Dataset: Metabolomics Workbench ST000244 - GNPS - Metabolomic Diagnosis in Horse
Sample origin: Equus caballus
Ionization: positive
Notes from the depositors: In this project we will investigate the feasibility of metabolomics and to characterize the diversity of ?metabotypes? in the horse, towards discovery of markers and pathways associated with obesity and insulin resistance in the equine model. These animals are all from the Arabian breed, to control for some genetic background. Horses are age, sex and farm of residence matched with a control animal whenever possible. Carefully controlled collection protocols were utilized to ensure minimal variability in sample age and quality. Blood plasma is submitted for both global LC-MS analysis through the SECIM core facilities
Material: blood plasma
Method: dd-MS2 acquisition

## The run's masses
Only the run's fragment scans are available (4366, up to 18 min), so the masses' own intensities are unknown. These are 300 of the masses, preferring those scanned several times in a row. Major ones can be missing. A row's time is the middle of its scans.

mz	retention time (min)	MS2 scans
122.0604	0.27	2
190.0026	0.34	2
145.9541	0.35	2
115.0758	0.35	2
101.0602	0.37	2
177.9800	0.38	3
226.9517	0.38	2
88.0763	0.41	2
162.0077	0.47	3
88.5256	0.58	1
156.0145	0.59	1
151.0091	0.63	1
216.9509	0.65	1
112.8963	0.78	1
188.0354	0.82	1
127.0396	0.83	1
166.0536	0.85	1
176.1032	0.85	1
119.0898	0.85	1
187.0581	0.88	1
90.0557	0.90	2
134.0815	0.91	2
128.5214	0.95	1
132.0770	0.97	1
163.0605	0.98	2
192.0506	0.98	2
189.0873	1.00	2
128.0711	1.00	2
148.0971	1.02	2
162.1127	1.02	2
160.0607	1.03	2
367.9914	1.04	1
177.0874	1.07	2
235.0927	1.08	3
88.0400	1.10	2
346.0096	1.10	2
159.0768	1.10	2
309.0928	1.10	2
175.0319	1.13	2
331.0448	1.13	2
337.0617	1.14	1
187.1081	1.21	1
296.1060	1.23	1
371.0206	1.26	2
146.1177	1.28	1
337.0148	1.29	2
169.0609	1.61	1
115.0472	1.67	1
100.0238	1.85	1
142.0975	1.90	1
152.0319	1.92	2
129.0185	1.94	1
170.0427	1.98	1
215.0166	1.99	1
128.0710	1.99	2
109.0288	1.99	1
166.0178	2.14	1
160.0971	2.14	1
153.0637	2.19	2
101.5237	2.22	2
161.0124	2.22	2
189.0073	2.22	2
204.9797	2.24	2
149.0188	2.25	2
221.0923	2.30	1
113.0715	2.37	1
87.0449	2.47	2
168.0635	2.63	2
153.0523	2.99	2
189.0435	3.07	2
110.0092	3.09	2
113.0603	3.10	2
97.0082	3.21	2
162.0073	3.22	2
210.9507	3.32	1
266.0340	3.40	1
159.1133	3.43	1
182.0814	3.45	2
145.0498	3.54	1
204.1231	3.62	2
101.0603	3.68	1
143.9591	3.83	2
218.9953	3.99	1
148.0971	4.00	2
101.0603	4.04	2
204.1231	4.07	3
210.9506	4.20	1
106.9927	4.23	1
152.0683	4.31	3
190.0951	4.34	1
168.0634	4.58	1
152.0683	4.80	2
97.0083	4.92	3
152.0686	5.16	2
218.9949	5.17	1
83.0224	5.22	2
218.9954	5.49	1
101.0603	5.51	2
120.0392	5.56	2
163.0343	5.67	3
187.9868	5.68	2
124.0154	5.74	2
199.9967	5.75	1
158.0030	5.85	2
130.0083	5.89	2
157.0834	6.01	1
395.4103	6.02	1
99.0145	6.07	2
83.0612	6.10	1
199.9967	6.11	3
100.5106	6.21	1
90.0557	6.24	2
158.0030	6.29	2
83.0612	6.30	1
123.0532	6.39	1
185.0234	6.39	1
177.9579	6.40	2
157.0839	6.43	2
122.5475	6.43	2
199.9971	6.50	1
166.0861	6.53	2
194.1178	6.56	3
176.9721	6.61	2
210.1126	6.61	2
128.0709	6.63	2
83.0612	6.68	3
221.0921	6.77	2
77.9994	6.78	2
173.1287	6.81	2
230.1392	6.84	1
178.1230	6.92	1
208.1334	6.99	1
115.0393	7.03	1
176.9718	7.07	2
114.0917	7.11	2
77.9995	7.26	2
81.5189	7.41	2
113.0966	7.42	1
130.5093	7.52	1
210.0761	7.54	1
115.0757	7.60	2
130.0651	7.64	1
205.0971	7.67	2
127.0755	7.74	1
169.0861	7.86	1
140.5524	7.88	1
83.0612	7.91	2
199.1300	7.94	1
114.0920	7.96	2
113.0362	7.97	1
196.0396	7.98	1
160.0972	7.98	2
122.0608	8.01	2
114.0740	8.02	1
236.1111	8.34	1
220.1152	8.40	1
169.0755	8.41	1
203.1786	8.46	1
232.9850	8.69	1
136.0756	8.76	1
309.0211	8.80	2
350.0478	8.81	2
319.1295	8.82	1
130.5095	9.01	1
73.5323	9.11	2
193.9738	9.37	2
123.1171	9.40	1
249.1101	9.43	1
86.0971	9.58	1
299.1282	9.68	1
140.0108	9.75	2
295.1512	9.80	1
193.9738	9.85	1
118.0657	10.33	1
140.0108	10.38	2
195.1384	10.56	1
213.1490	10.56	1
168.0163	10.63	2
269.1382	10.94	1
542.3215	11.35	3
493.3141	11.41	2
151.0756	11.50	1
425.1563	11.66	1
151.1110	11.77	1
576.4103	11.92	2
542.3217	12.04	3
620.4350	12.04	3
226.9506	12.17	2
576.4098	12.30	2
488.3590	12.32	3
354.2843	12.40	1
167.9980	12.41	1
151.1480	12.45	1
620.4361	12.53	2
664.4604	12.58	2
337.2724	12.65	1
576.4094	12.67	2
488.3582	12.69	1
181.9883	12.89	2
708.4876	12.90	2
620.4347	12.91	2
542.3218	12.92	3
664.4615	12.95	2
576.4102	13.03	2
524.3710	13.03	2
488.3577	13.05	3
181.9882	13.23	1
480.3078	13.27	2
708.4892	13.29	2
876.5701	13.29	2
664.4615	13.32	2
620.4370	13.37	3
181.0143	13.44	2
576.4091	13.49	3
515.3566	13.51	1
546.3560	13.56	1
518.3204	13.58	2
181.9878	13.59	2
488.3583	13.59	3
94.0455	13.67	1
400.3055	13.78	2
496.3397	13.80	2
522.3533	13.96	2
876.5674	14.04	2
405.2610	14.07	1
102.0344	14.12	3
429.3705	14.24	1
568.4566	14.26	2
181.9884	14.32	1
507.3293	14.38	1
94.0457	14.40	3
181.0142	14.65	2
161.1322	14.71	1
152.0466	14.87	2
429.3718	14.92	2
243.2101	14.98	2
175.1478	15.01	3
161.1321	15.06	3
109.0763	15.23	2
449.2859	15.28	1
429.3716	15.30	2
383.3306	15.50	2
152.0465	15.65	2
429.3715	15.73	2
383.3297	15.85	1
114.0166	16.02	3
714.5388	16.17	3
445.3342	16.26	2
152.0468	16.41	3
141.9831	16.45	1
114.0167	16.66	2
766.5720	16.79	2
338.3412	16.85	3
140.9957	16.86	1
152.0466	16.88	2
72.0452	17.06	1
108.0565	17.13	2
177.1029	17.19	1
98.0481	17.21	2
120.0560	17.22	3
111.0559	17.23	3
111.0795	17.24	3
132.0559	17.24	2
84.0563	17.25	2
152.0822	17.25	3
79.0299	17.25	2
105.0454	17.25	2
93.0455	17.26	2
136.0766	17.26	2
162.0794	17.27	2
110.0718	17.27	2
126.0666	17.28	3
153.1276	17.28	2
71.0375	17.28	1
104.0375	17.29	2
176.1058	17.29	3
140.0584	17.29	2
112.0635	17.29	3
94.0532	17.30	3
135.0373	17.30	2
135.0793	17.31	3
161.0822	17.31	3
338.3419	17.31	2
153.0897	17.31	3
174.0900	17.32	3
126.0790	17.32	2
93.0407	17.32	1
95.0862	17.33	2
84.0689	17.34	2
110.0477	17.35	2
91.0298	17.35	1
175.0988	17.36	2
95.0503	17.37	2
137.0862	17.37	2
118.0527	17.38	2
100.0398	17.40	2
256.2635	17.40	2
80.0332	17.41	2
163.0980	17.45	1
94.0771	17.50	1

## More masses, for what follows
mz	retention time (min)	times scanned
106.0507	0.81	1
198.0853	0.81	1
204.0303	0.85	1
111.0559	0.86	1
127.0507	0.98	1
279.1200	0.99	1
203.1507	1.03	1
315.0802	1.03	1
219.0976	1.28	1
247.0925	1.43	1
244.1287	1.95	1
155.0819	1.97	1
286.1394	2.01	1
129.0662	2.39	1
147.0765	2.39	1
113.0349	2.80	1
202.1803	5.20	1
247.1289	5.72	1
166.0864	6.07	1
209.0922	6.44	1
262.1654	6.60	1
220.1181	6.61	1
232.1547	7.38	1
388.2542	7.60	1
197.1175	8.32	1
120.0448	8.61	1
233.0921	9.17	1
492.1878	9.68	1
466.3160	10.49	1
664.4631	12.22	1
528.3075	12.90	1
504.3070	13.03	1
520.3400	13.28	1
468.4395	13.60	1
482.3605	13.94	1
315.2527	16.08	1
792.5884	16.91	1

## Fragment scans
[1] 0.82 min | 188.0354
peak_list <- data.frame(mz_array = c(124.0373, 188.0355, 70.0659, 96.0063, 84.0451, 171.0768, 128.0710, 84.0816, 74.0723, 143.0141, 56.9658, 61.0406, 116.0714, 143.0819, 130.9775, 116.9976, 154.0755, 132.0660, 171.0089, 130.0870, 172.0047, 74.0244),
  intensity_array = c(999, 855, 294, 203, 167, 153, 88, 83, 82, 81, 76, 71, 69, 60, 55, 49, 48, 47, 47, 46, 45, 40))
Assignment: Fragment formulas: 124.0373 C4H7NNaO2+, 96.0063 C2H3NNaO2+, 70.0659 C4H8N+. [M+Na]+ of C5H11NO3S; a weak lead is Methionine sulfoxide, C[S+]([O-])CCC(N)C(=O)O or something close to it. Confidence 0.57. Class: Carboxylic acids and derivatives.
Structure candidates for C5H11NO3S [M+Na]+, most likely first:
  Methionine sulfoxide, C[S+]([O-])CCC(N)C(=O)O 33%
  Piperidine-4-sulfonic acid, O=S(=O)(O)C1CCNCC1 4%
  other 63%

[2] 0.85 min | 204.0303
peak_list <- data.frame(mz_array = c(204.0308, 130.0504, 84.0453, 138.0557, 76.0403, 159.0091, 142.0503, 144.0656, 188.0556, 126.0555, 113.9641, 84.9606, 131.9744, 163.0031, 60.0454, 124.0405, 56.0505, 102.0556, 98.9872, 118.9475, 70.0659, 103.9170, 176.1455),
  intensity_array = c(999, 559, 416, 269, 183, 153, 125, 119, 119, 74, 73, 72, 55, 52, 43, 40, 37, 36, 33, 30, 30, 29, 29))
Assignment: [M+Na]+ of C5H11NO4S, probably methionine sulfone, CS(=O)(=O)CCC(N)C(=O)O. Confidence 0.80. Class: Carboxylic acids and derivatives. Another ion of the same compound would help confirm this.

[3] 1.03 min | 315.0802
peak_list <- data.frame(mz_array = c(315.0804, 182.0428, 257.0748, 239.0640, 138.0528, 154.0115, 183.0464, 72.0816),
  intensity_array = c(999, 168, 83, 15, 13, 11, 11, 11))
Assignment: Fragments: 257.0748 C8H14N2NaO6+, 182.0428 C6H9NNaO4+. [M+Na]+ of EDTA (C10H16N2O8); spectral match. O=C(O)CN(CCN(CC(=O)O)CC(=O)O)CC(=O)O. (Organic acids and derivatives > Carboxylic acids and derivatives)

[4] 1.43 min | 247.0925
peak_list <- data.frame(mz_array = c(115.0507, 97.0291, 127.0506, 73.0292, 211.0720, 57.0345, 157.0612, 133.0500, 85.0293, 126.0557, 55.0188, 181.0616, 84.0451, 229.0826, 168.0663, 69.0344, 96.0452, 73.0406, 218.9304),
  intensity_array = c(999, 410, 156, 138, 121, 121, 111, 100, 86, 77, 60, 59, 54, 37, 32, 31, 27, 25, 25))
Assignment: Fragment formulas: 127.0506 C5H7N2O2+, 115.0507 C4H7N2O2+, 97.0291 C5H5O2+, 73.0292 C3H5O2+. [M+H]+ of C9H14N2O6, probably 5,6-Dihydrouridine, O=C1CCN(C2OC(CO)C(O)C2O)C(=O)N1. Confidence 0.71. Class: Organooxygen compounds.
Structure candidates for C9H14N2O6 [M+H]+, most likely first:
  5,6-Dihydrouridine, O=C1CCN(C2OC(CO)C(O)C2O)C(=O)N1 71%
  other 29%

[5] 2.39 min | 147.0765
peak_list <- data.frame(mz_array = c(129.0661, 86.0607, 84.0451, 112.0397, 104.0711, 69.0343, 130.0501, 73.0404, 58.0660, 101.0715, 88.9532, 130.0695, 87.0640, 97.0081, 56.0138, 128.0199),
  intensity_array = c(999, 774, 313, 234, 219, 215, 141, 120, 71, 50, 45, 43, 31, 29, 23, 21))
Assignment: Fragment formulas: 129.0661 C5H9N2O2+, 112.0397 C5H6NO2+, 104.0711 C4H10NO2+, 86.0607 C4H8NO+, 84.0451 C4H6NO+, 69.0343 C4H5O+. Neutral formula C5H10N2O3 ([M+H]+); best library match beta-Ureidoisobutyric acid, SMILES CC(CNC(N)=O)C(=O)O. Class: Organic acids and derivatives > Organic carbonic acids and derivatives.

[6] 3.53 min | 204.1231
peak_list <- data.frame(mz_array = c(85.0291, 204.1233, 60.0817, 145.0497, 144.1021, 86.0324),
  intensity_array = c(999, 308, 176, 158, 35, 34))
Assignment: Neutral losses: C3H9N (trimethylamine) to 145.0497, C2H4O2 (acetic acid) to 144.1021. Diagnostic: 85.0291 acylcarnitine marker, 60.0817 protonated trimethylamine. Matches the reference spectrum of Acetylcarnitine. Formula C9H18NO4, ion [M]+, structure O=C(C)OC(CC(=O)O)C[N+](C)(C)C. Compound class: Fatty Acyls.

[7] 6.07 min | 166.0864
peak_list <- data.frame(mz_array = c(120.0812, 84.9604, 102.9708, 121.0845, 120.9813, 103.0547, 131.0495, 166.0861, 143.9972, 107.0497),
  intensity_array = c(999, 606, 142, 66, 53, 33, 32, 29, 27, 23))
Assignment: [M+H]+ of C9H11NO2, probably Phenylalanine, NC(Cc1ccccc1)C(=O)O. Confidence 0.83.
Structure candidates for C9H11NO2 [M+H]+, most likely first:
  Phenylalanine, NC(Cc1ccccc1)C(=O)O 83%
  other 17%

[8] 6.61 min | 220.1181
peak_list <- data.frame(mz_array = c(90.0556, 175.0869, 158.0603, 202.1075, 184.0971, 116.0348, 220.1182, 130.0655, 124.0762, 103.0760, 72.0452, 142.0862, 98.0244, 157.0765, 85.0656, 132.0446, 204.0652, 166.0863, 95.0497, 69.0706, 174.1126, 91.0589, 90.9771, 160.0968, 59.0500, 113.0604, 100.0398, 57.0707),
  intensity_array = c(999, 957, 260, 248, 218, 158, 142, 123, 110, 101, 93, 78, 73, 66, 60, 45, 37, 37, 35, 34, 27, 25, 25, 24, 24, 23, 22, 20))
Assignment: Assigned ions: 202.1075 C9H16NO4+, 90.0556 C3H8NO2+. C9H17NO5, seen as [M+H]+; assigned to pantothenic acid, CC(C)(CO)C(O)C(=O)NCCC(=O)O. Confidence 0.95.
Structure candidates for C9H17NO5 [M+H]+, most likely first:
  pantothenic acid, CC(C)(CO)C(O)C(=O)NCCC(=O)O 95%
  other 5%

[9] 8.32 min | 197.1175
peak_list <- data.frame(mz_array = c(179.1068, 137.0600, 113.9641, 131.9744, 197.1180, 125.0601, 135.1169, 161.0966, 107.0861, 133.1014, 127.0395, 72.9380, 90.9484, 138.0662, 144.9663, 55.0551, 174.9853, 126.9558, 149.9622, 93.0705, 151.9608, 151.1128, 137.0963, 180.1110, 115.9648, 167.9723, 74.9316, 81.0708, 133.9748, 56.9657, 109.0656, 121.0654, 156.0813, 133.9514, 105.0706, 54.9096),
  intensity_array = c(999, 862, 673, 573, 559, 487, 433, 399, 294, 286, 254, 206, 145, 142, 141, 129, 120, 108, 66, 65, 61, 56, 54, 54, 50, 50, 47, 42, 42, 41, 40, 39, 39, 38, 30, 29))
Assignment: Fragment formulas: 179.1068 C11H15O2+, 137.0600 C8H9O2+, 125.0601 C7H9O2+. Tentatively Loliolide, CC1(C)CC(O)CC2(C)OC(=O)C=C12 (C11H16O3, [M+H]+). Confidence 0.58.
Structure candidates for C11H16O3 [M+H]+, most likely first:
  Loliolide, CC1(C)CC(O)CC2(C)OC(=O)C=C12 58%
  9-ethyl-9-hydroxy-4-oxatricyclo[5.2.1.02,6]decan-3-one, CCC1(O)CC2CC1C1C(=O)OCC21 6%
  9-ethyl-8-hydroxy-4-oxatricyclo[5.2.1.02,6]decan-3-one, CCC1C(O)C2CC1C1C(=O)OCC21 5%
  8-ethyl-9-hydroxy-4-oxatricyclo[5.2.1.02,6]decan-3-one, CCC1C(O)C2CC1C1COC(=O)C21 5%
  8-hydroxy-5,5-dimethyl-4-oxatricyclo[5.2.1.02,6]decan-3-one, CC1(C)OC(=O)C2C3CC(O)C(C3)C21 5%
  other 21%

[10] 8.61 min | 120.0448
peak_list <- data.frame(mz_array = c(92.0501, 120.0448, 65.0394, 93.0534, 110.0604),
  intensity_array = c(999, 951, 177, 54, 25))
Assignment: C7H7NO2, seen as [M+H-H2O]+; assigned to 2-Aminobenzoic acid, Nc1ccccc1C(=O)O. Confidence 0.94.
Structure candidates for C7H7NO2 [M+H-H2O]+, most likely first:
  2-Aminobenzoic acid, Nc1ccccc1C(=O)O 94%
  other 6%

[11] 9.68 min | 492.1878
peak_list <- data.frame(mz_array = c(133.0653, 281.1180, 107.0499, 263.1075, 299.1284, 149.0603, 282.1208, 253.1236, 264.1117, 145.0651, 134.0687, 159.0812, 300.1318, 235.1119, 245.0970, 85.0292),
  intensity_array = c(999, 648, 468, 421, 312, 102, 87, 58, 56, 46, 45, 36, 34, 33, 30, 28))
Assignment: Fragment formulas: 281.1180 C18H17O3+, 263.1075 C18H15O2+, 133.0653 C9H9O+, 107.0499 C7H7O+. [M+NH4]+ of C24H26O10; a weak lead is Enterolactone 3''-glucuronide, O=C1OCC(Cc2cccc(OC3OC(C(=O)O)C(O)C(O)C3O)c2)C1Cc1cccc(O)c1 or something close to it. Confidence 0.52. Class: Lignan glycosides.
Structure candidates for C24H26O10 [M+NH4]+, most likely first:
  Enterolactone 3''-glucuronide, O=C1OCC(Cc2cccc(OC3OC(C(=O)O)C(O)C(O)C3O)c2)C1Cc1cccc(O)c1 26%
  Enterolactone 3'-glucuronide, O=C1OCC(Cc2cccc(O)c2)C1Cc1cccc(OC2OC(C(=O)O)C(O)C(O)C2O)c1 24%
  other 50%

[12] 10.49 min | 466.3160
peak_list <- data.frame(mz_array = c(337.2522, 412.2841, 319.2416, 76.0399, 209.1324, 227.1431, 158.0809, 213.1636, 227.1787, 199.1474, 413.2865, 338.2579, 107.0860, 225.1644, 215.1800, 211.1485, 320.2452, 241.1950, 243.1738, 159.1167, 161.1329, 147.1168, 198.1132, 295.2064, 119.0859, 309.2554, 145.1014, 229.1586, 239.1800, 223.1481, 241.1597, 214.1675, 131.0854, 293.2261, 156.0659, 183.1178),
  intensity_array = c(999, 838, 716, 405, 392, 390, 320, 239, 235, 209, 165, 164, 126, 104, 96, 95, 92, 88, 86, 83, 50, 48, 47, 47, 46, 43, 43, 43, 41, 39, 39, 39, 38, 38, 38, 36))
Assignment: Fragments: 412.2841 C26H38NO3+, 337.2522 C24H33O+, 319.2416 C24H31+. Level 2: glycocholic acid | C26H43NO6 | [M+H]+ | CC(CCC(=O)NCC(=O)O)C1CCC2C3C(O)CC4CC(O)CCC4(C)C3CC(O)C12C. Class: Lipids and lipid-like molecules > Steroids and steroid derivatives.

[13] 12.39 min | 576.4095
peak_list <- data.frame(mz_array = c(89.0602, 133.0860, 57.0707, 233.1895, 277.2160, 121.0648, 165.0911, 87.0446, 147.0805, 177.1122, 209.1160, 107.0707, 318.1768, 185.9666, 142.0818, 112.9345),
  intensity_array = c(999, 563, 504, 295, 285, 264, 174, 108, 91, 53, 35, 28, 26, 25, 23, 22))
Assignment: Fragment formulas: 233.1895 C16H25O+, 133.0860 C6H13O3+, 89.0602 C4H9O2+, 57.0707 C4H9+. Tentatively Anapoe-X-114, CC(C)(C)CC(C)(C)c1ccc(OCCOCCOCCOCCOCCOCCOCCOCCO)cc1 (C30H54O9, [M+NH4]+). Confidence 0.52.
Structure candidates for C30H54O9 [M+NH4]+, most likely first:
  Anapoe-X-114, CC(C)(C)CC(C)(C)c1ccc(OCCOCCOCCOCCOCCOCCOCCOCCO)cc1 52%
  CCCCCCCCc1ccc(OCCOCCOCCOCCOCCOCCOCCOCCO)cc1 11%
  other 37%

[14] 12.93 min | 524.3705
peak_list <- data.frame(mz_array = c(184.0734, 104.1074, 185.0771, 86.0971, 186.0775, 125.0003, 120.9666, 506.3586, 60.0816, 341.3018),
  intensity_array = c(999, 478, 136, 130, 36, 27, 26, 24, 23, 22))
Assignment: Fragment formulas: 184.0734 C5H15NO4P+, 104.1074 C5H14NO+, 86.0971 C5H12N+. Fragments are those of a lysophosphatidylcholine. Mass fits LPC 18:0, C26H54NO7P, as [M+H]+.

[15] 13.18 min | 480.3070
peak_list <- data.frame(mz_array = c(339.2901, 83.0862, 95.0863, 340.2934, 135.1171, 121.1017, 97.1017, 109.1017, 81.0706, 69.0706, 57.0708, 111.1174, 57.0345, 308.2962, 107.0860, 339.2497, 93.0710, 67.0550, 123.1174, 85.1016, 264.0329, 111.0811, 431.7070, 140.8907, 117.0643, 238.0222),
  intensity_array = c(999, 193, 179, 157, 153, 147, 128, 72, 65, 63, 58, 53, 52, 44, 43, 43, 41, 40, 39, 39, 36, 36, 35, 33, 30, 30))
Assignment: Fragments: 339.2901 C21H39O3+, 95.0863 C7H11+, 83.0862 C6H11+. Level 3: LPE 18:1 | C23H46NO7P | [M+H]+.

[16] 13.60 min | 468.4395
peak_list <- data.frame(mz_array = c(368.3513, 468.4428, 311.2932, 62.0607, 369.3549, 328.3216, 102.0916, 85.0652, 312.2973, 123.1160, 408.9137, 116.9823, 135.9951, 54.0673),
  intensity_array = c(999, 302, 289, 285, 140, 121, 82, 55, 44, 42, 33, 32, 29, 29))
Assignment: Fragments: 368.3513 C23H46NO2+, 62.0607 C2H8NO+. Likely CCCCCCCCCCCCCCCCCC(=O)OCCN1C(C)(C)CC(O)CC1(C)C or a close isomer (C29H57NO3, [M+H]+). Confidence 0.70. Class: Fatty Acyls.

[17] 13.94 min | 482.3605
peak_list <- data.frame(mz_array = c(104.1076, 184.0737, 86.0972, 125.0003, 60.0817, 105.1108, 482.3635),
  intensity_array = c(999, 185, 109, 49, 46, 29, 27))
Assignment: Marker ions: 184.0737 phosphocholine head group, 104.1076 choline, 60.0817 protonated trimethylamine. C24H52NO6P, seen as [M+H]+: LPC O-16:0. (ether lysophosphatidylcholine)

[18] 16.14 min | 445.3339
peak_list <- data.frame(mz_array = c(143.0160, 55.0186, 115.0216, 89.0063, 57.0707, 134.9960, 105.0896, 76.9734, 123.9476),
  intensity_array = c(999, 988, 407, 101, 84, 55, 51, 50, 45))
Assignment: Assigned product ions: 143.0160 C6H7O2S+, 115.0216 C5H7OS+, 55.0186 C3H3O+. [M+H]+ of C25H48O4S; a weak lead is methyl 3-(3-octadecoxy-3-oxopropyl)sulfanylpropanoate, CCCCCCCCCCCCCCCCCCOC(=O)CCSCCC(=O)OC or something close to it. Confidence 0.67. Class: Carboxylic acids and derivatives.

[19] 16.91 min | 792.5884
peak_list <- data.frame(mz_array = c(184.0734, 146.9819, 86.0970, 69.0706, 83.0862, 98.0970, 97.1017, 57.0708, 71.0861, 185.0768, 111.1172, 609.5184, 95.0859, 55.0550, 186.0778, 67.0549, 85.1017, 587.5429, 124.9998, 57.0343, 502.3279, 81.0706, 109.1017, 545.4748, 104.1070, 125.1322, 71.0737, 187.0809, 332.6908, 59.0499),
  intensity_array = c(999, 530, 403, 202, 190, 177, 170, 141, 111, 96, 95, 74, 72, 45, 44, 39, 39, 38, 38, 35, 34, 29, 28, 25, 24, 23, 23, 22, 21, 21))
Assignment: Assigned ions: 184.0734 C5H15NO4P+, 86.0970 C5H12N+. Likely the lipid PC O-38:6 (C46H82NO7P, [M+H]+). Confidence 0.89.

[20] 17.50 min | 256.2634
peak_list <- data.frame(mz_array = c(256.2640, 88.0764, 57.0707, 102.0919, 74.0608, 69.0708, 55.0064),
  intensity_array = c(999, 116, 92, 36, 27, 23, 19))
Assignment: Assigned ions: 102.0919 C5H12NO+, 88.0764 C4H10NO+, 74.0608 C3H8NO+, 57.0707 C4H9+. [M+H]+ of C16H33NO. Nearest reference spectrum Palmitamide, CCCCCCCCCCCCCCCC(N)=O; the fit is partial, so an isomer is as likely. In shorthand, FA 16:0 amide. Chain isomers are possible. Compound class: Lipids and lipid-like molecules > Fatty Acyls.

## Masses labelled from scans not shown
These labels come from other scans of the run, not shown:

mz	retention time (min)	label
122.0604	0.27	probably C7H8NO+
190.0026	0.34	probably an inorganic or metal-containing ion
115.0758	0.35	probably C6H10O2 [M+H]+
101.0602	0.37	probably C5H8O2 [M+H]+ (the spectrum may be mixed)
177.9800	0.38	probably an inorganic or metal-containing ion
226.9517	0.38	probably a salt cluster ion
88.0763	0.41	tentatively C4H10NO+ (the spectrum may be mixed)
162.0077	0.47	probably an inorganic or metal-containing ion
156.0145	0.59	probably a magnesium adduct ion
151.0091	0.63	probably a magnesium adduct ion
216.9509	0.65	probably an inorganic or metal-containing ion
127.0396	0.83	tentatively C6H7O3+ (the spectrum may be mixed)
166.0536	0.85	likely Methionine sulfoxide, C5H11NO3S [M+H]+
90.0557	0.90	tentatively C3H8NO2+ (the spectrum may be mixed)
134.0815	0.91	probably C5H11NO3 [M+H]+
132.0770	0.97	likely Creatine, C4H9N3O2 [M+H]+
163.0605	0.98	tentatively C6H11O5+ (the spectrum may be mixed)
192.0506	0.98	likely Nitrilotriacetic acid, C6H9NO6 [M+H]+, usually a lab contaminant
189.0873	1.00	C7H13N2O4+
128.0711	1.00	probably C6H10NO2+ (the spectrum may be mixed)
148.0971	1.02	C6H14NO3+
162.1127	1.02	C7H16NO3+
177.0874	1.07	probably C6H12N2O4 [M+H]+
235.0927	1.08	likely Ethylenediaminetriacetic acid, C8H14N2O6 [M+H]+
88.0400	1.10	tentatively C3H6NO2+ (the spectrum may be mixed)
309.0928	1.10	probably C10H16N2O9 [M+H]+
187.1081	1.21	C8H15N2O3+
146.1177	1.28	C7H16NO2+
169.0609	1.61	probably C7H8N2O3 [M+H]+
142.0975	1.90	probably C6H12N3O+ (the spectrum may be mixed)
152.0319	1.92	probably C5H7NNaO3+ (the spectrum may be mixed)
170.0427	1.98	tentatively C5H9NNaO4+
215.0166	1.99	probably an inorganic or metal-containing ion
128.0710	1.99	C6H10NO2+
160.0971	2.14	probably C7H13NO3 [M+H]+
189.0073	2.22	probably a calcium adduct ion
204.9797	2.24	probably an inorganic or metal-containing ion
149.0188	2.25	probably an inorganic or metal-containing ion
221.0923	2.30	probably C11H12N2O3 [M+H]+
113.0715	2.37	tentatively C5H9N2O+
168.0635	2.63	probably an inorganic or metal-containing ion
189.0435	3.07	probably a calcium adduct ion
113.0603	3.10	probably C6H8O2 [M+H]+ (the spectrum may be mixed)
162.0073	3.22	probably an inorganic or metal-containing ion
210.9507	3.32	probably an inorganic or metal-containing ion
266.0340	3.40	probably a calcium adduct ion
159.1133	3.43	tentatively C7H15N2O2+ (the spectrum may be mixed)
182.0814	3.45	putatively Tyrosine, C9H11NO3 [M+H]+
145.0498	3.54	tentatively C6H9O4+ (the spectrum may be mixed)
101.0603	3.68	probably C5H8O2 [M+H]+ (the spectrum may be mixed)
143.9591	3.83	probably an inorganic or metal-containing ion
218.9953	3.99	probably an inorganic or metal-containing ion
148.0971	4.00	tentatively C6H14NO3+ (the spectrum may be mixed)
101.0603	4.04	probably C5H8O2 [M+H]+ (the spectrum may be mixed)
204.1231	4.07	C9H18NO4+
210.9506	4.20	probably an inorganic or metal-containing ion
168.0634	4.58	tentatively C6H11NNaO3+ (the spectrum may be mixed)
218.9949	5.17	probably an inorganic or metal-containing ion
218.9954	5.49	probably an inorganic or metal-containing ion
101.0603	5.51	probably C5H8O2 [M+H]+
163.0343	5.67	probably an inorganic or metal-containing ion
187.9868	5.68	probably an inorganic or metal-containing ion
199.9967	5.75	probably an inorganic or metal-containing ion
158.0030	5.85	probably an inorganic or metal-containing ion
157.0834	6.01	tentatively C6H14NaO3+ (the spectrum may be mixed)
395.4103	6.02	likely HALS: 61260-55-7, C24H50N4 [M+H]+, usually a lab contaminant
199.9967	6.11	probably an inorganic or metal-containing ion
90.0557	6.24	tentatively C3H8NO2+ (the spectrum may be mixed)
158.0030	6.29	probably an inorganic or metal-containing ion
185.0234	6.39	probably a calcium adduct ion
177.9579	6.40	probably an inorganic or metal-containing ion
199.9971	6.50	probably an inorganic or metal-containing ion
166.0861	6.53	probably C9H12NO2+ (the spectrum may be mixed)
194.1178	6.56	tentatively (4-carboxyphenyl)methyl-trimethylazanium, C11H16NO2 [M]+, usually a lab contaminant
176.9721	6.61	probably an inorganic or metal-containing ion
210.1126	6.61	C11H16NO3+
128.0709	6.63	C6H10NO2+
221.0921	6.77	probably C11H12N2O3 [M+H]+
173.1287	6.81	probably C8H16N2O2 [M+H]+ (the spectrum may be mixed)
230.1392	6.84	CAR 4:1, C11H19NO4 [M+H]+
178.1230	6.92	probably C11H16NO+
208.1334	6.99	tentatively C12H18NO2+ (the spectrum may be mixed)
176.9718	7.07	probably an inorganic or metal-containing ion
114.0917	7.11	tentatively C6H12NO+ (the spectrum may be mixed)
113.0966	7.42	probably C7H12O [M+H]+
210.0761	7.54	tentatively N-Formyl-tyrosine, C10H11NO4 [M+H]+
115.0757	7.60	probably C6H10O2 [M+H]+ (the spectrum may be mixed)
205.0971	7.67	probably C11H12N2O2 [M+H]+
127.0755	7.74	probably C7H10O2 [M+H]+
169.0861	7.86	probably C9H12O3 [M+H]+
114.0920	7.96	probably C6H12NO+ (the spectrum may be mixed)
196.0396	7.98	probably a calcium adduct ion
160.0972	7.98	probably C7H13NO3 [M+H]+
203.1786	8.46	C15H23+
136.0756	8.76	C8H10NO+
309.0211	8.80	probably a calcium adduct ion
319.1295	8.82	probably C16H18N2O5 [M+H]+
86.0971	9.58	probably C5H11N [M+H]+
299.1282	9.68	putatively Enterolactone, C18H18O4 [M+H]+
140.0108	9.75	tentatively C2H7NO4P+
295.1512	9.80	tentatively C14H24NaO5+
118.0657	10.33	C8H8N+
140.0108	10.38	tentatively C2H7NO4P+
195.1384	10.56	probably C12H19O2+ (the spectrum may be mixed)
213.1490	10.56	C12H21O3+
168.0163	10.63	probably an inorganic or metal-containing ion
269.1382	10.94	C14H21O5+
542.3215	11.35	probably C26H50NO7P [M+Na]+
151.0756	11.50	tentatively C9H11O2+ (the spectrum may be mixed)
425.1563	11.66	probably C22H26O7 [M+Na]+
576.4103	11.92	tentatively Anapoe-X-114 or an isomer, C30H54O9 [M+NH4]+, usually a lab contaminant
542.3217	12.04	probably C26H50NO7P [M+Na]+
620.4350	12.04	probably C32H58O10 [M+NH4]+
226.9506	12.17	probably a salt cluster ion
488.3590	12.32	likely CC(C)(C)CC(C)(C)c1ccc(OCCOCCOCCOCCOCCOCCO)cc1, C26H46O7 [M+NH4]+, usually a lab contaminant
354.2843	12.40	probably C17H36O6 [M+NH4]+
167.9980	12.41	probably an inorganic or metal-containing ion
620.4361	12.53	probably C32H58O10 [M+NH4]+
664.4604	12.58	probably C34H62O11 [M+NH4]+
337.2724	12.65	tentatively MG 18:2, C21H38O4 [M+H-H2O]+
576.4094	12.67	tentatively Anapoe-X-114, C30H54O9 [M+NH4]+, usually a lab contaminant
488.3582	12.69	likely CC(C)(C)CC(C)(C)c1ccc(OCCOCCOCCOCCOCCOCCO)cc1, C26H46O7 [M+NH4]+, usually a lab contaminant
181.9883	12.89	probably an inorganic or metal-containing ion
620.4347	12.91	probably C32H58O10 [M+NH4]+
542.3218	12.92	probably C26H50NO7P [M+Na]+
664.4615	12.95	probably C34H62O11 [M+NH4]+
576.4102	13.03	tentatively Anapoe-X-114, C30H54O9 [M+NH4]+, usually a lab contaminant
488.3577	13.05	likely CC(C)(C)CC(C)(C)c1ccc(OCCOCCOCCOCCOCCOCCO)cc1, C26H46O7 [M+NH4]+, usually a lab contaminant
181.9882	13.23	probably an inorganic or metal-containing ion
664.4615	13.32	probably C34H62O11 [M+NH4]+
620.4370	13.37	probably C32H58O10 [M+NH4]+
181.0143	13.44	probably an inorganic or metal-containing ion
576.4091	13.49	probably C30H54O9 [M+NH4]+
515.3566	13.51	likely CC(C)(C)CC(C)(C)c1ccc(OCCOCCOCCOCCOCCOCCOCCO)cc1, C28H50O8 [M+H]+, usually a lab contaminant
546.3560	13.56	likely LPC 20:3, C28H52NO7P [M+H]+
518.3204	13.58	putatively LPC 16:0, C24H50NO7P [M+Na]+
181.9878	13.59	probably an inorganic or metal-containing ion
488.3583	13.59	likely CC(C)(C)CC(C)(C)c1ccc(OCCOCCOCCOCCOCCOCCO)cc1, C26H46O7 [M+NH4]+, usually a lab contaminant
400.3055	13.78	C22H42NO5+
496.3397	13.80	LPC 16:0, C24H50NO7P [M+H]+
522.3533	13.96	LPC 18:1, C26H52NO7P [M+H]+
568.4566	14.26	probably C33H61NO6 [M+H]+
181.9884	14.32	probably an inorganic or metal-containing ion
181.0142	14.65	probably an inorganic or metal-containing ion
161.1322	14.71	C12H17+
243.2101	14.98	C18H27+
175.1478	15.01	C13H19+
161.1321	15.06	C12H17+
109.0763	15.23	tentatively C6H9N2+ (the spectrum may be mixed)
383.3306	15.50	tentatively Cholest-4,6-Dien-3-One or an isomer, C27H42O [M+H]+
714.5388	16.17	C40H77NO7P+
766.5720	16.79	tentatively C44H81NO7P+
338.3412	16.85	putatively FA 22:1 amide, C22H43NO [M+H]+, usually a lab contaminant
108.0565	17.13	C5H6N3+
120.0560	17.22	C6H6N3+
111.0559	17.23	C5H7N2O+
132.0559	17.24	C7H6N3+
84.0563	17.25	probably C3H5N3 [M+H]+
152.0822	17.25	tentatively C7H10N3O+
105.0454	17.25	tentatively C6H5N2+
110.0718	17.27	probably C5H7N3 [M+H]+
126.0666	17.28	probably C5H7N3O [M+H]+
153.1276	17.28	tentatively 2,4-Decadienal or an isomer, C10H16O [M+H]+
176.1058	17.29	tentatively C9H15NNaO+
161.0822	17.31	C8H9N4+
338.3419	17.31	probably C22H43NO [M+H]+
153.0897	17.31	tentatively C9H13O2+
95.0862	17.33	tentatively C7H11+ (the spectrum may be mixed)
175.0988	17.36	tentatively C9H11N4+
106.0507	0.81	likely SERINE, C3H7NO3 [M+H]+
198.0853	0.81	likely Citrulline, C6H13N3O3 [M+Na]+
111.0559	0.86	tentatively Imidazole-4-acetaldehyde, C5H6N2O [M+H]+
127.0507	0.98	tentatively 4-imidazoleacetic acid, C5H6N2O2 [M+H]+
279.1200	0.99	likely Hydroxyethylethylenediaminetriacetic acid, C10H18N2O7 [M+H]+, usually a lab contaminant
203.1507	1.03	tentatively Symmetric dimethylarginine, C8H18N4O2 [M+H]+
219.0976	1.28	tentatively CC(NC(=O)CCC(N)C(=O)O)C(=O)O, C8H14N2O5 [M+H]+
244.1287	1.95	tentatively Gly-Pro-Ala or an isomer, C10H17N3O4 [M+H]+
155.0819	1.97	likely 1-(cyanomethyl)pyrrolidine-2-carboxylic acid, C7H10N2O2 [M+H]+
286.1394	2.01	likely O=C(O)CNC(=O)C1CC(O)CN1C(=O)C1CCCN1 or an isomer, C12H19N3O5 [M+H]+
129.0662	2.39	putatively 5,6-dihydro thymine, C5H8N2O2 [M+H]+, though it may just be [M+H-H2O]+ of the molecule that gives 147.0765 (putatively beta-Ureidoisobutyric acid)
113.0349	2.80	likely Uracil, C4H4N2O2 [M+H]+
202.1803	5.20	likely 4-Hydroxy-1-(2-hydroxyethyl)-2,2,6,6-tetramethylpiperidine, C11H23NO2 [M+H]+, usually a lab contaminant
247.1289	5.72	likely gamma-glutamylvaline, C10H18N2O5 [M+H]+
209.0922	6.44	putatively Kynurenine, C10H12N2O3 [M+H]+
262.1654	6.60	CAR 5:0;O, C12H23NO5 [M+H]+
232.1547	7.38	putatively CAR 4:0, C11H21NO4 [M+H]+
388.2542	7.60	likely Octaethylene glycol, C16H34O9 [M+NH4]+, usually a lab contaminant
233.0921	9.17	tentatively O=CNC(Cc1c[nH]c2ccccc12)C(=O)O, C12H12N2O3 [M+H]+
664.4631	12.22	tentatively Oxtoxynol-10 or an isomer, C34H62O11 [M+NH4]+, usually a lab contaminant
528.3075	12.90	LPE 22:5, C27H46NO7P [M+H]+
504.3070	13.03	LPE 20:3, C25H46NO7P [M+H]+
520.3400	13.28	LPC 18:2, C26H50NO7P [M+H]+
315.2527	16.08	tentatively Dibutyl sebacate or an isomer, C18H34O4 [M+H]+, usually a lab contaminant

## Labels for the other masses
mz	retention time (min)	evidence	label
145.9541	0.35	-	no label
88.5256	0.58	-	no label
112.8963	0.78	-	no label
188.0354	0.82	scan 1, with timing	probably [M+Na]+ of the molecule that gives 166.0536 (likely Methionine sulfoxide)
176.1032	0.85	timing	probably [M+H]+ of the molecule that gives 198.0853 (likely Citrulline)
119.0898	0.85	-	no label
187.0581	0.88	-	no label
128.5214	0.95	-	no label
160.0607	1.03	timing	probably [M+H-NH3]+ of the molecule that gives 177.0874 (C6H12N2O4)
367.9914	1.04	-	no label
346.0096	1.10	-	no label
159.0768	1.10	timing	probably [M+H-H2O]+ of the molecule that gives 177.0874 (C6H12N2O4)
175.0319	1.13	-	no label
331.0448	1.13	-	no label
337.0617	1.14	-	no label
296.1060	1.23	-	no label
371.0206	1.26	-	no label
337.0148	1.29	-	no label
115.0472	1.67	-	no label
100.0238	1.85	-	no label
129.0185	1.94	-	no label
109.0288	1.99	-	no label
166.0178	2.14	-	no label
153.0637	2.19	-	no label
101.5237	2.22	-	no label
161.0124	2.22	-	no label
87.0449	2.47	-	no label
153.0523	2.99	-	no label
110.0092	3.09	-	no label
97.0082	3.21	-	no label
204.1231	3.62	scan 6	putatively Acetylcarnitine, C9H18NO4 [M]+
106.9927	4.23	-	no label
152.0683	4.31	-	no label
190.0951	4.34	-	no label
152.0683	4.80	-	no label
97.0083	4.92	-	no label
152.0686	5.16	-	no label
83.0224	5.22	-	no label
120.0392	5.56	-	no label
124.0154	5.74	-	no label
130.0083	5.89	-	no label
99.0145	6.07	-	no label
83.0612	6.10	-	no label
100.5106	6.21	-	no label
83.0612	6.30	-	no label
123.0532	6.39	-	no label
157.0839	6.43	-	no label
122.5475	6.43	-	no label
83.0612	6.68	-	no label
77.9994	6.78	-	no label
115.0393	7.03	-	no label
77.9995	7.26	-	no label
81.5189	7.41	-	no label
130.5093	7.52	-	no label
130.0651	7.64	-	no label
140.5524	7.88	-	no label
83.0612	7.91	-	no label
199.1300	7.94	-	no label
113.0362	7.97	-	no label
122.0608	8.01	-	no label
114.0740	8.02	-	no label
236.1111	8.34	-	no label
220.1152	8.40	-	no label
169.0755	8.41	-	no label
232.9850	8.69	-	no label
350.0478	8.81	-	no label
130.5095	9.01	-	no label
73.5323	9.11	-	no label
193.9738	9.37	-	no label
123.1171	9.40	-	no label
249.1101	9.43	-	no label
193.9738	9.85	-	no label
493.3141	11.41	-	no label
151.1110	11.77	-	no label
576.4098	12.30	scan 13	tentatively Anapoe-X-114, C30H54O9 [M+NH4]+, usually a lab contaminant
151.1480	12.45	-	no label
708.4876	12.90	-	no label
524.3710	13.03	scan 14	LPC 18:0, C26H54NO7P [M+H]+
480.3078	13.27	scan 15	LPE 18:1, C23H46NO7P [M+H]+
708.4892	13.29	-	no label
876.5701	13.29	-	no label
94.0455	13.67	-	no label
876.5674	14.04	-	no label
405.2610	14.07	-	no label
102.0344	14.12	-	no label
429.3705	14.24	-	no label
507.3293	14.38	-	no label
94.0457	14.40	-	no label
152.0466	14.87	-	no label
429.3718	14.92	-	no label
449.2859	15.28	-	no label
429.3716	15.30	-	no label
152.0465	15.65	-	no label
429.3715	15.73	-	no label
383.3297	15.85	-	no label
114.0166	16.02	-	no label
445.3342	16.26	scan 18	tentatively methyl 3-(3-octadecoxy-3-oxopropyl)sulfanylpropanoate or an isomer, C25H48O4S [M+H]+, usually a lab contaminant
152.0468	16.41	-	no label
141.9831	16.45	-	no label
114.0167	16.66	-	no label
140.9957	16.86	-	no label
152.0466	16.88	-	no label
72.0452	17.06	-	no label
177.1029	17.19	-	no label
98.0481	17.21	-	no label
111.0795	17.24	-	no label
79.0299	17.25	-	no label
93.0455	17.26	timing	probably [M+H-NH3]+ of the molecule that gives 110.0718 (C5H7N3)
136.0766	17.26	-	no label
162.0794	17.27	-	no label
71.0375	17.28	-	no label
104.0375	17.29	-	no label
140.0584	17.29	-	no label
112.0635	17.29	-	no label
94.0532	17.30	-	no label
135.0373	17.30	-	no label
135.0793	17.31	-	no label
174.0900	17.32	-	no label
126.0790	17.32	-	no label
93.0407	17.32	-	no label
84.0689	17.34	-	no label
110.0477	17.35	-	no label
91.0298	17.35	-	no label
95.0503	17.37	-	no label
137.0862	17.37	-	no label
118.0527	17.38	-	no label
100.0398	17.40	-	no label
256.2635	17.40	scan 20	tentatively Palmitamide or an isomer, C16H33NO [M+H]+, usually a lab contaminant
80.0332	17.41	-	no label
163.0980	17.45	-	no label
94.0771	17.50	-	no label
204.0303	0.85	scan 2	likely methionine sulfone, C5H11NO4S [M+Na]+
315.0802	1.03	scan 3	putatively EDTA, C10H16N2O8 [M+Na]+, usually a lab contaminant
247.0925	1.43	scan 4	likely 5,6-Dihydrouridine, C9H14N2O6 [M+H]+
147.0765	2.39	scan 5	putatively beta-Ureidoisobutyric acid, C5H10N2O3 [M+H]+
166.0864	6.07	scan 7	likely Phenylalanine, C9H11NO2 [M+H]+
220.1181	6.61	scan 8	pantothenic acid, C9H17NO5 [M+H]+
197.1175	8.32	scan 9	tentatively Loliolide, C11H16O3 [M+H]+
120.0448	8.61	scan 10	2-Aminobenzoic acid, C7H7NO2 [M+H-H2O]+
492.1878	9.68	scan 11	tentatively Enterolactone 3''-glucuronide or an isomer, C24H26O10 [M+NH4]+
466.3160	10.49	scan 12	putatively glycocholic acid, C26H43NO6 [M+H]+
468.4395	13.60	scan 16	likely CCCCCCCCCCCCCCCCCC(=O)OCCN1C(C)(C)CC(O)CC1(C)C or an isomer, C29H57NO3 [M+H]+, usually a lab contaminant
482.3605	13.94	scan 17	putatively LPC O-16:0, C24H52NO6P [M+H]+
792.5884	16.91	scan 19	likely PC O-38:6, C46H82NO7P [M+H]+

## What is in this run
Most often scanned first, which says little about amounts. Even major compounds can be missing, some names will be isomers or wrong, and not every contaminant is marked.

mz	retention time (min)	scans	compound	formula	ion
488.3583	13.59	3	likely CC(C)(C)CC(C)(C)c1ccc(OCCOCCOCCOCCOCCOCCO)cc1, usually a lab contaminant	C26H46O7	[M+NH4]+
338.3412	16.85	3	putatively FA 22:1 amide, usually a lab contaminant	C22H43NO	[M+H]+
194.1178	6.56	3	tentatively (4-carboxyphenyl)methyl-trimethylazanium, usually a lab contaminant	C11H16NO2	[M]+
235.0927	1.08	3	likely Ethylenediaminetriacetic acid	C8H14N2O6	[M+H]+
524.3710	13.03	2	LPC 18:0	C26H54NO7P	[M+H]+
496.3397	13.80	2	LPC 16:0	C24H50NO7P	[M+H]+
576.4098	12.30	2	tentatively Anapoe-X-114, usually a lab contaminant	C30H54O9	[M+NH4]+
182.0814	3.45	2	putatively Tyrosine	C9H11NO3	[M+H]+
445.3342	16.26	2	tentatively methyl 3-(3-octadecoxy-3-oxopropyl)sulfanylpropanoate or an isomer, usually a lab contaminant	C25H48O4S	[M+H]+
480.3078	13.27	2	LPE 18:1	C23H46NO7P	[M+H]+
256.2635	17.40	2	tentatively Palmitamide or an isomer, usually a lab contaminant	C16H33NO	[M+H]+
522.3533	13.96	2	LPC 18:1	C26H52NO7P	[M+H]+
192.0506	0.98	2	likely Nitrilotriacetic acid, usually a lab contaminant	C6H9NO6	[M+H]+
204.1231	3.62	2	putatively Acetylcarnitine	C9H18NO4	[M]+
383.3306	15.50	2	tentatively Cholest-4,6-Dien-3-One or an isomer	C27H42O	[M+H]+
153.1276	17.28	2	tentatively 2,4-Decadienal or an isomer	C10H16O	[M+H]+
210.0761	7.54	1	tentatively N-Formyl-tyrosine	C10H11NO4	[M+H]+
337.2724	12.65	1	tentatively MG 18:2	C21H38O4	[M+H-H2O]+
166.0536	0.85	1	likely Methionine sulfoxide	C5H11NO3S	[M+H]+
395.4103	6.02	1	likely HALS: 61260-55-7, usually a lab contaminant	C24H50N4	[M+H]+
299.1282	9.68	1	putatively Enterolactone	C18H18O4	[M+H]+
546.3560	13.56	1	likely LPC 20:3	C28H52NO7P	[M+H]+
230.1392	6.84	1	CAR 4:1	C11H19NO4	[M+H]+
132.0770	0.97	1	likely Creatine	C4H9N3O2	[M+H]+
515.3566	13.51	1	likely CC(C)(C)CC(C)(C)c1ccc(OCCOCCOCCOCCOCCOCCOCCO)cc1, usually a lab contaminant	C28H50O8	[M+H]+
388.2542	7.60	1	likely Octaethylene glycol, usually a lab contaminant	C16H34O9	[M+NH4]+
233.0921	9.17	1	tentatively O=CNC(Cc1c[nH]c2ccccc12)C(=O)O	C12H12N2O3	[M+H]+
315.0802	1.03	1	putatively EDTA, usually a lab contaminant	C10H16N2O8	[M+Na]+
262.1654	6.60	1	CAR 5:0;O	C12H23NO5	[M+H]+
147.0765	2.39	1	putatively beta-Ureidoisobutyric acid	C5H10N2O3	[M+H]+
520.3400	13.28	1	LPC 18:2	C26H50NO7P	[M+H]+
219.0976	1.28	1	tentatively CC(NC(=O)CCC(N)C(=O)O)C(=O)O	C8H14N2O5	[M+H]+
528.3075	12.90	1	LPE 22:5	C27H46NO7P	[M+H]+
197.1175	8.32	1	tentatively Loliolide	C11H16O3	[M+H]+
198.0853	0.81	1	likely Citrulline	C6H13N3O3	[M+Na]+
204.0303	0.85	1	likely methionine sulfone	C5H11NO4S	[M+Na]+
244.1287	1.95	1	tentatively Gly-Pro-Ala or an isomer	C10H17N3O4	[M+H]+
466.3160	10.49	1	putatively glycocholic acid	C26H43NO6	[M+H]+
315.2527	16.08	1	tentatively Dibutyl sebacate or an isomer, usually a lab contaminant	C18H34O4	[M+H]+
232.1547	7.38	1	putatively CAR 4:0	C11H21NO4	[M+H]+
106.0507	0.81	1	likely SERINE	C3H7NO3	[M+H]+
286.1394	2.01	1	likely O=C(O)CNC(=O)C1CC(O)CN1C(=O)C1CCCN1 or an isomer	C12H19N3O5	[M+H]+
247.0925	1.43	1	likely 5,6-Dihydrouridine	C9H14N2O6	[M+H]+
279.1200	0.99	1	likely Hydroxyethylethylenediaminetriacetic acid, usually a lab contaminant	C10H18N2O7	[M+H]+
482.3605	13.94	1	putatively LPC O-16:0	C24H52NO6P	[M+H]+
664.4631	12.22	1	tentatively Oxtoxynol-10 or an isomer, usually a lab contaminant	C34H62O11	[M+NH4]+
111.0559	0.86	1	tentatively Imidazole-4-acetaldehyde	C5H6N2O	[M+H]+
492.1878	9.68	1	tentatively Enterolactone 3''-glucuronide or an isomer	C24H26O10	[M+NH4]+
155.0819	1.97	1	likely 1-(cyanomethyl)pyrrolidine-2-carboxylic acid	C7H10N2O2	[M+H]+
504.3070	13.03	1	LPE 20:3	C25H46NO7P	[M+H]+
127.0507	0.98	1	tentatively 4-imidazoleacetic acid	C5H6N2O2	[M+H]+
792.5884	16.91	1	likely PC O-38:6	C46H82NO7P	[M+H]+
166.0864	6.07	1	likely Phenylalanine	C9H11NO2	[M+H]+
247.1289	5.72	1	likely gamma-glutamylvaline	C10H18N2O5	[M+H]+
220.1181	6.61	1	pantothenic acid	C9H17NO5	[M+H]+
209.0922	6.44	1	putatively Kynurenine	C10H12N2O3	[M+H]+
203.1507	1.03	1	tentatively Symmetric dimethylarginine	C8H18N4O2	[M+H]+
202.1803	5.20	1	likely 4-Hydroxy-1-(2-hydroxyethyl)-2,2,6,6-tetramethylpiperidine, usually a lab contaminant	C11H23NO2	[M+H]+
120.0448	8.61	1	2-Aminobenzoic acid	C7H7NO2	[M+H-H2O]+
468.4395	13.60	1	likely CCCCCCCCCCCCCCCCCC(=O)OCCN1C(C)(C)CC(O)CC1(C)C or an isomer, usually a lab contaminant	C29H57NO3	[M+H]+
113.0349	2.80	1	likely Uracil	C4H4N2O2	[M+H]+